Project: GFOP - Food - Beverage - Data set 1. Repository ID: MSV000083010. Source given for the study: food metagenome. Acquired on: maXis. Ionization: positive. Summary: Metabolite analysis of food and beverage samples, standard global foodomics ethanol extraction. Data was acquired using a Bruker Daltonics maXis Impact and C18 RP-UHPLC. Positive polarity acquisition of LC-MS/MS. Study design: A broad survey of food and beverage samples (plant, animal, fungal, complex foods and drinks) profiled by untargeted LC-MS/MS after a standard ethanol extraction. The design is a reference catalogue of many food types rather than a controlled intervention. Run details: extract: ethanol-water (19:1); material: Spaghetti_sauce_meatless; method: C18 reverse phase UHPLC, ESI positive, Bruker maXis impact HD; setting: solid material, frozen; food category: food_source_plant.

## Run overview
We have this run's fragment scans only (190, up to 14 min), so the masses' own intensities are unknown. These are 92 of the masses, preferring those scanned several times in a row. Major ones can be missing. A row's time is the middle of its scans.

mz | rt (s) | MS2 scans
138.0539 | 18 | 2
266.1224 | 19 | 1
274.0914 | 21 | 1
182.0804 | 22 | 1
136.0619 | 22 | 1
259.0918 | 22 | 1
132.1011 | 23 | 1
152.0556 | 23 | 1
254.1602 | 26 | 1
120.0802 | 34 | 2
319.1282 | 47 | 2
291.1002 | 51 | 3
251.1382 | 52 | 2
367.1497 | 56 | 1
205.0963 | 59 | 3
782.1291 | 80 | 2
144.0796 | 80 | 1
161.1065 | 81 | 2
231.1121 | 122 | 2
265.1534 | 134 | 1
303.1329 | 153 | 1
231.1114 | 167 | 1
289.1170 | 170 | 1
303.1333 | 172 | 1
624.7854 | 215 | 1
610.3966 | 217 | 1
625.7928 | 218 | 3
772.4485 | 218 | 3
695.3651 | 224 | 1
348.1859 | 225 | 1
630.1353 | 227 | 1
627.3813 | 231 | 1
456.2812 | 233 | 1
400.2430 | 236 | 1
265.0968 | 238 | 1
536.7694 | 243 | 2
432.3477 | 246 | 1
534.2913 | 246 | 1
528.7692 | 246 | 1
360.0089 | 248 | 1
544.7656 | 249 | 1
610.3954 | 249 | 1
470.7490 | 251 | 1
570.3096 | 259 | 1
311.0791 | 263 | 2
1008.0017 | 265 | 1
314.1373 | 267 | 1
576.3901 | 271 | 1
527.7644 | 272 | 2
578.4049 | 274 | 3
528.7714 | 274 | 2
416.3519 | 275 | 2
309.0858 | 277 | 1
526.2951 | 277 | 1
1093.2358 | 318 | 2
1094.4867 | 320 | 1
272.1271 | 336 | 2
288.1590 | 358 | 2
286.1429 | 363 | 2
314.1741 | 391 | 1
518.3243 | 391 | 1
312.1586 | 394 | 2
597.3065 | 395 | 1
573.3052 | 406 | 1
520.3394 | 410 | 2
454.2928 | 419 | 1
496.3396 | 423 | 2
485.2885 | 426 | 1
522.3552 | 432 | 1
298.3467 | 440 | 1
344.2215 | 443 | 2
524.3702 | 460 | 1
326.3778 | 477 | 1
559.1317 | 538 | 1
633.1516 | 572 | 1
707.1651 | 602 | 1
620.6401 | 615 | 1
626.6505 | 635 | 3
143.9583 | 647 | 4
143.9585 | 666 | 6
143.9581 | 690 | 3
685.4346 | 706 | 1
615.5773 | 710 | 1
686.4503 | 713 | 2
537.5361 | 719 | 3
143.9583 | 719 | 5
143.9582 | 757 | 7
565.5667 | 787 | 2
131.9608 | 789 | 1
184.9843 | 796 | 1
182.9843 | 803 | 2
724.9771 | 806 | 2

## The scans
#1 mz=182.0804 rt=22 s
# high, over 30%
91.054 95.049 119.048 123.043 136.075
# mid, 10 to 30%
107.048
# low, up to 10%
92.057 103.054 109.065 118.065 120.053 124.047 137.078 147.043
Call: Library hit: Tyrosine; C9H11NO3; [M+H]+; NC(Cc1ccc(O)cc1)C(=O)O. Compound class: Carboxylic acids and derivatives.
Peak assignments:
91.054 C7H7+ benzyl/tropylium
95.049 C6H7O+ (piece *c1ccc(O)cc1)
103.054 C8H7+
107.048 C7H7O+ hydroxybenzyl
109.065 C7H9O+ (piece *Cc1ccc(O)cc1)
118.065 C8H8N+
119.048 C8H7O+
123.043 C7H7O2+
136.075 C8H10NO+ tyrosine immonium
147.043 C9H7O2+

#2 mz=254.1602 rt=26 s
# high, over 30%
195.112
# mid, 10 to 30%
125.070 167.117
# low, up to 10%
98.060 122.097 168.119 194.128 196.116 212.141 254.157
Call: Tentatively Verpacamide A, NC(N)=NCCCC1NC(=O)C2CCCN2C1=O or a related isomer (C11H19N5O2, [M+H]+). Confidence 0.68. Likely class: Carboxylic acids and derivatives.
Peak assignments:
98.060 C5H8NO+
125.070 C6H9N2O+
167.117 C9H15N2O+
194.128 C10H16N3O+
195.112 C10H15N2O2+
254.157 C11H20N5O2+ (precursor)

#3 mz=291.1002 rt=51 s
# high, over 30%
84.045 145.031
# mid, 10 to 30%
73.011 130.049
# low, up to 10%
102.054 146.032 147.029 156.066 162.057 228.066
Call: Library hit: Glutamyl-S-allylcysteine; C11H18N2O5S; [M+H]+; C=CCSCC(NC(=O)CCC(N)C(=O)O)C(=O)O. Regioisomers cannot be ruled out by MS2. (Organic acids and derivatives > Carboxylic acids and derivatives).
Peak assignments:
73.011 C3H5S+
84.045 C4H6NO+
130.049 C5H8NO3+ (piece *C(=O)CCC(N)C(=O)O)
145.031 C6H9O2S+ (piece *C(CSCC=C)C(=O)O)
156.066 C7H10NO3+
162.057 C6H12NO2S+ (piece *NC(CSCC=C)C(=O)O)
228.066 C10H14NO3S+

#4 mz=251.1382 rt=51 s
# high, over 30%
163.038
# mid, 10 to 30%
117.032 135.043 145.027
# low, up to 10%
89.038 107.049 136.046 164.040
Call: Likely Caffeoyl putrescin, NCCCCNC(=O)C=Cc1ccc(O)c(O)c1 (C13H18N2O3, [M+H]+). Confidence 0.88. Likely class: Cinnamic acids and derivatives.
Chance of each structure for C13H18N2O3 [M+H]+:
Caffeoyl putrescin, NCCCCNC(=O)C=Cc1ccc(O)c(O)c1 0.88
other 0.12
Peak assignments:
117.032 C8H5O+
135.043 C8H7O2+ (piece *C=Cc1ccc(O)c(O)c1)
163.038 C9H7O3+ caffeoyl acylium

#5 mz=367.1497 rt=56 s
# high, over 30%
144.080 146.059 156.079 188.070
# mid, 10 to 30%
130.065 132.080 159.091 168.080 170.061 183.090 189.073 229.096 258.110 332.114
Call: [M+H]+, C17H22N2O7, c1ccc2c(c1)c(CC(N)C(=O)O)cn2C1OC(CO)C(O)C(O)C1O, 1-beta-D-Glucopyranosyl-L-tryptophan [level 2] No standard was run, so an isomer is possible. Compound class: Nucleoside and nucleotide analogues.
Peak assignments:
130.065 C9H8N+ indolylmethyl (quinolinium)
132.080 C9H10N+
144.080 C10H10N+
146.059 C9H8NO+
156.079 C11H10N+
159.091 C10H11N2+ tryptophan immonium
168.080 C12H10N+
183.090 C12H11N2+
188.070 C11H10NO2+
229.096 C13H13N2O2+
258.110 C15H16NO3+
332.114 C17H18NO6+

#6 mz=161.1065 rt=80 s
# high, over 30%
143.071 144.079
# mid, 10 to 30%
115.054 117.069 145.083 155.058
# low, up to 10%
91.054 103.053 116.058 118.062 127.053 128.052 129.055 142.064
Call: Likely Tryptamine, NCCc1c[nH]c2ccccc12 (C10H12N2, [M+H]+). Confidence 0.83. Likely class: Indoles and derivatives.
Chance of each structure for C10H12N2 [M+H]+:
Tryptamine, NCCc1c[nH]c2ccccc12 0.83
other 0.17
Peak assignments:
91.054 C7H7+
103.053 C8H7+
115.054 C9H7+
117.069 C9H9+
144.079 C10H10N+

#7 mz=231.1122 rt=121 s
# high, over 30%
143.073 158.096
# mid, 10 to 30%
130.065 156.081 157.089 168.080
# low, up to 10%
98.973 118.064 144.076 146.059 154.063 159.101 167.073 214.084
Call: Putatively Tetrahydroharman-3-carboxylic acid (C13H14N2O2, [M+H]+): CC1NC(C(=O)O)Cc2c1[nH]c1ccccc21. Class: Harmala alkaloids.
Peak assignments:
118.064 C8H8N+
130.065 C9H8N+ indolylmethyl (quinolinium)
146.059 C9H8NO+
154.063 C11H8N+
156.081 C11H10N+
158.096 C11H12N+
168.080 C12H10N+
214.084 C13H12NO2+

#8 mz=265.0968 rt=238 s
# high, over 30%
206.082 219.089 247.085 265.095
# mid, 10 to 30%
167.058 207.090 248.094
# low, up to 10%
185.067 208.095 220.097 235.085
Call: Likely Perlolyrine, OCc1ccc(-c2nccc3c2[nH]c2ccccc23)o1 (C16H12N2O2, [M+H]+). Confidence 0.74.
Chance of each structure for C16H12N2O2 [M+H]+:
Perlolyrine, OCc1ccc(-c2nccc3c2[nH]c2ccccc23)o1 0.74
other 0.26
Peak assignments:
167.058 C11H7N2+ (piece *c1nccc2c1[nH]c1ccccc12)
207.090 C14H11N2+
219.089 C15H11N2+
235.085 C15H11N2O+
247.085 C16H11N2O+
265.095 C16H13N2O2+ (precursor)

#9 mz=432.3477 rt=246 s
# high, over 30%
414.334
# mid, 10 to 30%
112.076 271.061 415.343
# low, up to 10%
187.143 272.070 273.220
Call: Tentatively CC1CNC2C(C)C3C(CC4C5CCC6CC(O)CCC6(C)C5CCC43C)OC2(O)C1 or a related isomer (C27H45NO3, [M+H]+). Confidence 0.51. Likely class: Steroids and steroid derivatives.
Chance of each structure for C27H45NO3 [M+H]+:
CC1CNC2C(C)C3C(CC4C5CCC6CC(O)CCC6(C)C5CCC43C)OC2(O)C1 0.35
CC1CNC2(CC1O)OC1CC3C4CCC5CC(O)CCC5(C)C4CCC3(C)C1C2C 0.06
Peimine, CC1CCC2N(C1)CC1C3CC4C(CC(O)C5CC(O)CCC54C)C3CCC1C2(C)O 0.03
other 0.56
Peak assignments:
112.076 C6H10NO+
273.220 C19H29O+
414.334 C27H44NO2+

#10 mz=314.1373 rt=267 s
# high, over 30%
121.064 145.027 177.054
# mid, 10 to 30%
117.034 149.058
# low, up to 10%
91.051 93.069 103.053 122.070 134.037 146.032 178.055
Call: Level 2: feruloyltyramine | C18H19NO4 | [M+H]+ | COc1cc(C=CC(O)=NCCc2ccc(O)cc2)ccc1O Isomers are not excluded. Compound class: Benzenoids / Phenols.
Peak assignments:
93.069 C7H9+
103.053 C8H7+
117.034 C8H5O+
121.064 C8H9O+ (piece *CCc1ccc(O)cc1)
145.027 C9H5O2+
149.058 C9H9O2+ (piece *C=Cc1ccc(O)c(OC)c1)
177.054 C10H9O3+

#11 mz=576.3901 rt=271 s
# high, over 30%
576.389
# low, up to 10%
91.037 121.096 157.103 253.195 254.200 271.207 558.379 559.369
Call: Tentatively 3beta-{O-glucopyranosyloxy}-22alphaN-spirosol-5-ene, CC1CCC2(NC1)OC1CC3C4CC=C5CC(OC6OC(CO)C(O)C(O)C6O)CCC5(C)C4CCC3(C)C1C2C or a related isomer (C33H53NO7, [M+H]+). Confidence 0.53. Likely class: Steroids and steroid derivatives.
Peak assignments:
91.037 C3H7O3+
253.195 C19H25+
558.379 C33H52NO6+
576.389 C33H54NO7+ (precursor)

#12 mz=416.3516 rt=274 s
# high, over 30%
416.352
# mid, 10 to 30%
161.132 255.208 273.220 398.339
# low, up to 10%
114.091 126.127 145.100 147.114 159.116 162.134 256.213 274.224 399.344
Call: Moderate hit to Tomatidine, CC1CCC2(NC1)OC1CC3C4CCC5CC(O)CCC5(C)C4CCC3(C)C1C2C; C27H45NO2 as [M+H]+. The formula is firmer than the structure. Belongs to Lipids and lipid-like molecules > Steroids and steroid derivatives.
Peak assignments:
114.091 C6H12NO+
126.127 C8H16N+
145.100 C11H13+
159.116 C12H15+
161.132 C12H17+
255.208 C19H27+
273.220 C19H29O+
398.339 C27H44NO+
416.352 C27H46NO2+ (precursor)

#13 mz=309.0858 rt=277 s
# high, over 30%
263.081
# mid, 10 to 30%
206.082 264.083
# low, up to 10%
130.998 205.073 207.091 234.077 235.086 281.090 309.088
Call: Likely Flazin, O=C(O)c1cc2c([nH]c3ccccc32)c(-c2ccc(CO)o2)n1 (C17H12N2O4, [M+H]+). Confidence 0.81. Likely class: Harmala alkaloids.
Chance of each structure for C17H12N2O4 [M+H]+:
Flazin, O=C(O)c1cc2c([nH]c3ccccc32)c(-c2ccc(CO)o2)n1 0.81
other 0.19
Peak assignments:
207.091 C14H11N2+
235.086 C15H11N2O+
263.081 C16H11N2O2+
281.090 C16H13N2O3+
309.088 C17H13N2O4+ (precursor)

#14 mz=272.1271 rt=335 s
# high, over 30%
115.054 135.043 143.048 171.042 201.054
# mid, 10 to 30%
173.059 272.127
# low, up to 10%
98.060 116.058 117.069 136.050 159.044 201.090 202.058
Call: Neutral formula C16H17NO3 ([M+H]+); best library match Piperyline, SMILES O=C(C=CC=Cc1ccc2c(c1)OCO2)N1CCCC1. Compound class: Organoheterocyclic compounds / Benzodioxoles.
Peak assignments:
98.060 C5H8NO+ (piece *C(=O)N1CCCC1)
115.054 C9H7+
117.069 C9H9+
135.043 C8H7O2+
143.048 C10H7O+
159.044 C10H7O2+
171.042 C11H7O2+
173.059 C11H9O2+ (piece *C=CC=Cc1ccc2c(c1)OCO2)
201.054 C12H9O3+ (piece *C(=O)C=CC=Cc1ccc2c(c1)OCO2)
272.127 C16H18NO3+ (precursor)

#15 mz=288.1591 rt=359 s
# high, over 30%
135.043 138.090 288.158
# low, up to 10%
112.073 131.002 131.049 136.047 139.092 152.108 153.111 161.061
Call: Putatively Piperanine (C17H21NO3, [M+H]+): O=C(C=CCCc1ccc2c(c1)OCO2)N1CCCCC1 Regioisomers cannot be ruled out by MS2. (Organoheterocyclic compounds / Benzodioxoles).
Peak assignments:
131.049 C9H7O+
135.043 C8H7O2+ methylenedioxybenzyl or methoxybenzoyl
138.090 C8H12NO+ (piece *C=CC(=O)N1CCCCC1)
288.158 C17H22NO3+ (precursor)

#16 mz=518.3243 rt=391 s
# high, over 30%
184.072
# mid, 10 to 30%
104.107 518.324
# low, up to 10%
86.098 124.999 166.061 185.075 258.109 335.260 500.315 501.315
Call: LPC 18:3, C26H48NO7P, [M+H]+; lysophosphatidylcholine by its class-specific fragments.
Peak assignments:
104.107 C5H14NO+
124.999 C2H6O4P+
184.072 C5H15NO4P+
518.324 C26H49NO7P+ (precursor)

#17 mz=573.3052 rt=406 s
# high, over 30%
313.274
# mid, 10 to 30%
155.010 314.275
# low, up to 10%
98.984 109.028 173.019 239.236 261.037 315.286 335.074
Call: Likely the lipid LPI 16:0 (C25H49O12P, [M+H]+). Confidence 0.90.
Peak assignments:
98.984 H4O4P+
155.010 C3H8O5P+
239.236 C16H31O+
313.274 C19H37O3+

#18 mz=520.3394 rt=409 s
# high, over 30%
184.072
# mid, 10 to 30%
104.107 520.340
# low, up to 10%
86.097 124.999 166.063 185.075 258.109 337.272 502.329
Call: Level 3: LPC 18:2 | C26H50NO7P | [M+H]+. The chain is known only by its carbons and double bonds.
Peak assignments:
104.107 C5H14NO+
124.999 C2H6O4P+
184.072 C5H15NO4P+
502.329 C26H49NO6P+
520.340 C26H51NO7P+ (precursor)

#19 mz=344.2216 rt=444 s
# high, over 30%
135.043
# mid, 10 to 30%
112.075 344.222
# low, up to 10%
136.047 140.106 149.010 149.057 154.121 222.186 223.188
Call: Neutral formula C21H29NO3 ([M+H]+); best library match Piperolein B, SMILES O=C(CCCCCCC=Cc1ccc2c(c1)OCO2)N1CCCCC1. Isomers are not excluded. Belongs to Benzodioxoles.
Peak assignments:
112.075 C6H10NO+ (piece *C(=O)N1CCCCC1)
135.043 C8H7O2+
140.106 C8H14NO+ (piece *CCC(=O)N1CCCCC1)
154.121 C9H16NO+ (piece *CCCC(=O)N1CCCCC1)
222.186 C14H24NO+ (piece *C=CCCCCCCC(=O)N1CCCCC1)
344.222 C21H30NO3+ (precursor)

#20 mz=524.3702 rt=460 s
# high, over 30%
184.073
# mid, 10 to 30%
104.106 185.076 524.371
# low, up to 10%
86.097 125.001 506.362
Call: LPC 18:0, C26H54NO7P, [M+H]+; lysophosphatidylcholine by its class-specific fragments. The spectrum gives chain length, not branching or attachment site.
Peak assignments:
86.097 C5H12N+
104.106 C5H14NO+
184.073 C5H15NO4P+
506.362 C26H53NO6P+
524.371 C26H55NO7P+ (precursor)

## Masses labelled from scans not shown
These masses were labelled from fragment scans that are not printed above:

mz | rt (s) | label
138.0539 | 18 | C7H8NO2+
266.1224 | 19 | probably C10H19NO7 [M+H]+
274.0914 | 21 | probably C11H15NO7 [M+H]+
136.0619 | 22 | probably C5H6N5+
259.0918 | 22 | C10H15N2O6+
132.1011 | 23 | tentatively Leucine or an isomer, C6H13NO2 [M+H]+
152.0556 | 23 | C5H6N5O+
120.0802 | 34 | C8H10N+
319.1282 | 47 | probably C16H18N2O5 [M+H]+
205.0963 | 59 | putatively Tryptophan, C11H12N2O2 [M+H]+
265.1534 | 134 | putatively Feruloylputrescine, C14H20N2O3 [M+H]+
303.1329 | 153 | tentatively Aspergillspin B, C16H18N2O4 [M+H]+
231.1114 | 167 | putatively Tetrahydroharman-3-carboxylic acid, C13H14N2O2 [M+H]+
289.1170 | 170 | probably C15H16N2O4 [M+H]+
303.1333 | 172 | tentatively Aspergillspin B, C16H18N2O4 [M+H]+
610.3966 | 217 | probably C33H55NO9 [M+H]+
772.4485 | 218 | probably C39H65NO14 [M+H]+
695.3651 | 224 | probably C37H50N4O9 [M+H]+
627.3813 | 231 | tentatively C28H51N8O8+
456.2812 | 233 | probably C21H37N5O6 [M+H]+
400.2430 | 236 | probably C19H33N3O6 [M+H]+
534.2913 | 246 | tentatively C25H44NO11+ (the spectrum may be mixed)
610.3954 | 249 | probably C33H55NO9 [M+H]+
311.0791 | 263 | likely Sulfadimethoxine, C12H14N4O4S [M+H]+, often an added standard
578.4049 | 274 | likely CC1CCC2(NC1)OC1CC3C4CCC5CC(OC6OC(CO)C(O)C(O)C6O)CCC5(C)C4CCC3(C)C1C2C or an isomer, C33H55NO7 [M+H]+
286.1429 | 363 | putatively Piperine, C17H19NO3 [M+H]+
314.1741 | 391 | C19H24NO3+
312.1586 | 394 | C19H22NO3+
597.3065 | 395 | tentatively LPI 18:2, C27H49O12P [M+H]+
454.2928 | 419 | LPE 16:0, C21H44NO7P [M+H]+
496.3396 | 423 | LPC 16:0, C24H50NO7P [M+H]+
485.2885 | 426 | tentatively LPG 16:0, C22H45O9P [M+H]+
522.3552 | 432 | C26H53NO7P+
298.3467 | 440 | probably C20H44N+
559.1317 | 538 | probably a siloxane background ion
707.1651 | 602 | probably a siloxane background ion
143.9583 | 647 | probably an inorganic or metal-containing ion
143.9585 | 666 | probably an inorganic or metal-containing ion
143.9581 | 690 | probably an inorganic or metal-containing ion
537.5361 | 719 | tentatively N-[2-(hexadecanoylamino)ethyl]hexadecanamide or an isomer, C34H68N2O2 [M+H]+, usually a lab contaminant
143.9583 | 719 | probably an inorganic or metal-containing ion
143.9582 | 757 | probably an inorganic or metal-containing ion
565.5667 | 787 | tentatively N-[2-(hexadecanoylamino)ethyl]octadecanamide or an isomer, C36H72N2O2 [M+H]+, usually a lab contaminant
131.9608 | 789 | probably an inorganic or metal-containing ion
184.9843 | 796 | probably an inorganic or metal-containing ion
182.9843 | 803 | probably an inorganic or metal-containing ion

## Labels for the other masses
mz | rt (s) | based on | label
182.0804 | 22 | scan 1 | putatively Tyrosine, C9H11NO3 [M+H]+
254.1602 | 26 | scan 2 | tentatively Verpacamide A or an isomer, C11H19N5O2 [M+H]+
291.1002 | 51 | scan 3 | putatively Glutamyl-S-allylcysteine, C11H18N2O5S [M+H]+
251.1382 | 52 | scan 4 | likely Caffeoyl putrescin, C13H18N2O3 [M+H]+
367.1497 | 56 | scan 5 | putatively 1-beta-D-Glucopyranosyl-L-tryptophan, C17H22N2O7 [M+H]+
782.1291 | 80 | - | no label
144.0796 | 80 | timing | probably [M+H-NH3]+ of the molecule that gives 161.1065 (likely Tryptamine)
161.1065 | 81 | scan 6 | likely Tryptamine, C10H12N2 [M+H]+
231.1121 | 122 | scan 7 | putatively Tetrahydroharman-3-carboxylic acid, C13H14N2O2 [M+H]+
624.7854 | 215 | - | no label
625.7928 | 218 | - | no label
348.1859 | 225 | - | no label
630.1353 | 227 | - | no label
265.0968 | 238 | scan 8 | likely Perlolyrine, C16H12N2O2 [M+H]+
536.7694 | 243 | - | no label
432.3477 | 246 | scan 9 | tentatively CC1CNC2C(C)C3C(CC4C5CCC6CC(O)CCC6(C)C5CCC43C)OC2(O)C1 or an isomer, C27H45NO3 [M+H]+
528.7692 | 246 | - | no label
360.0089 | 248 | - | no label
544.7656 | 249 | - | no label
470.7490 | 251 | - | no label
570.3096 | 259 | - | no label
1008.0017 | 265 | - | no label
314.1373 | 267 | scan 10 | putatively feruloyltyramine, C18H19NO4 [M+H]+
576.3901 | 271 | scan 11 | tentatively 3beta-{O-glucopyranosyloxy}-22alphaN-spirosol-5-ene or an isomer, C33H53NO7 [M+H]+
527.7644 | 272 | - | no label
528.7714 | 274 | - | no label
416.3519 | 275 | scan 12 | tentatively Tomatidine or an isomer, C27H45NO2 [M+H]+
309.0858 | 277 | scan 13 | likely Flazin, C17H12N2O4 [M+H]+
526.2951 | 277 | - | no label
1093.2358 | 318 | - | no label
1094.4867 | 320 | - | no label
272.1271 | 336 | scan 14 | putatively Piperyline, C16H17NO3 [M+H]+
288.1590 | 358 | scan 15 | putatively Piperanine, C17H21NO3 [M+H]+
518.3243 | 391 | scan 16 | LPC 18:3, C26H48NO7P [M+H]+
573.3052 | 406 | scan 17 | likely LPI 16:0, C25H49O12P [M+H]+
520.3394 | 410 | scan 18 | LPC 18:2, C26H50NO7P [M+H]+
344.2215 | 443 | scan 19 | putatively Piperolein B, C21H29NO3 [M+H]+
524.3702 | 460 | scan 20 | LPC 18:0, C26H54NO7P [M+H]+
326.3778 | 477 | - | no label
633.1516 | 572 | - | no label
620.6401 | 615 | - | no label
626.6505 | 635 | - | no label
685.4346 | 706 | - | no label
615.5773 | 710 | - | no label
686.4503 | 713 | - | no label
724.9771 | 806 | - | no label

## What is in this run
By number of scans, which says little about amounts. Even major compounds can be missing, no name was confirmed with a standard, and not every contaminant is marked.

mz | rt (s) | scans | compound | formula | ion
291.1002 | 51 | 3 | putatively Glutamyl-S-allylcysteine | C11H18N2O5S | [M+H]+
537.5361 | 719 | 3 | tentatively N-[2-(hexadecanoylamino)ethyl]hexadecanamide or an isomer, usually a lab contaminant | C34H68N2O2 | [M+H]+
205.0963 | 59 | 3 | putatively Tryptophan | C11H12N2O2 | [M+H]+
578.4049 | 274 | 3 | likely CC1CCC2(NC1)OC1CC3C4CCC5CC(OC6OC(CO)C(O)C(O)C6O)CCC5(C)C4CCC3(C)C1C2C or an isomer | C33H55NO7 | [M+H]+
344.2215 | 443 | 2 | putatively Piperolein B | C21H29NO3 | [M+H]+
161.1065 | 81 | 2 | likely Tryptamine | C10H12N2 | [M+H]+
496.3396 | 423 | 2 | LPC 16:0 | C24H50NO7P | [M+H]+
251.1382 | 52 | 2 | likely Caffeoyl putrescin | C13H18N2O3 | [M+H]+
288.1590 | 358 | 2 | putatively Piperanine | C17H21NO3 | [M+H]+
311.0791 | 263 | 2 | likely Sulfadimethoxine, often an added standard | C12H14N4O4S | [M+H]+
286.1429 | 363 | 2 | putatively Piperine | C17H19NO3 | [M+H]+
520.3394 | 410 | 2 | LPC 18:2 | C26H50NO7P | [M+H]+
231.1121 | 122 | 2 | putatively Tetrahydroharman-3-carboxylic acid | C13H14N2O2 | [M+H]+
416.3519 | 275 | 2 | tentatively Tomatidine or an isomer | C27H45NO2 | [M+H]+
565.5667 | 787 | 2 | tentatively N-[2-(hexadecanoylamino)ethyl]octadecanamide or an isomer, usually a lab contaminant | C36H72N2O2 | [M+H]+
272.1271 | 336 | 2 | putatively Piperyline | C16H17NO3 | [M+H]+
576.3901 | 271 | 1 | tentatively 3beta-{O-glucopyranosyloxy}-22alphaN-spirosol-5-ene or an isomer | C33H53NO7 | [M+H]+
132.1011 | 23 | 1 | tentatively Leucine or an isomer | C6H13NO2 | [M+H]+
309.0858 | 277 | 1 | likely Flazin | C17H12N2O4 | [M+H]+
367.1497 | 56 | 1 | putatively 1-beta-D-Glucopyranosyl-L-tryptophan | C17H22N2O7 | [M+H]+
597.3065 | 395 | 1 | tentatively LPI 18:2 | C27H49O12P | [M+H]+
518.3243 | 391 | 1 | LPC 18:3 | C26H48NO7P | [M+H]+
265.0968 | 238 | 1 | likely Perlolyrine | C16H12N2O2 | [M+H]+
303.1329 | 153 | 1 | tentatively Aspergillspin B | C16H18N2O4 | [M+H]+
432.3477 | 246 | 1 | tentatively CC1CNC2C(C)C3C(CC4C5CCC6CC(O)CCC6(C)C5CCC43C)OC2(O)C1 or an isomer | C27H45NO3 | [M+H]+
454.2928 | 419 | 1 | LPE 16:0 | C21H44NO7P | [M+H]+
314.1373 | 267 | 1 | putatively feruloyltyramine | C18H19NO4 | [M+H]+
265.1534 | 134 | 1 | putatively Feruloylputrescine | C14H20N2O3 | [M+H]+
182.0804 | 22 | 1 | putatively Tyrosine | C9H11NO3 | [M+H]+
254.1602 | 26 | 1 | tentatively Verpacamide A or an isomer | C11H19N5O2 | [M+H]+
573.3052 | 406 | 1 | likely LPI 16:0 | C25H49O12P | [M+H]+
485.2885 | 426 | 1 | tentatively LPG 16:0 | C22H45O9P | [M+H]+
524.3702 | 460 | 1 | LPC 18:0 | C26H54NO7P | [M+H]+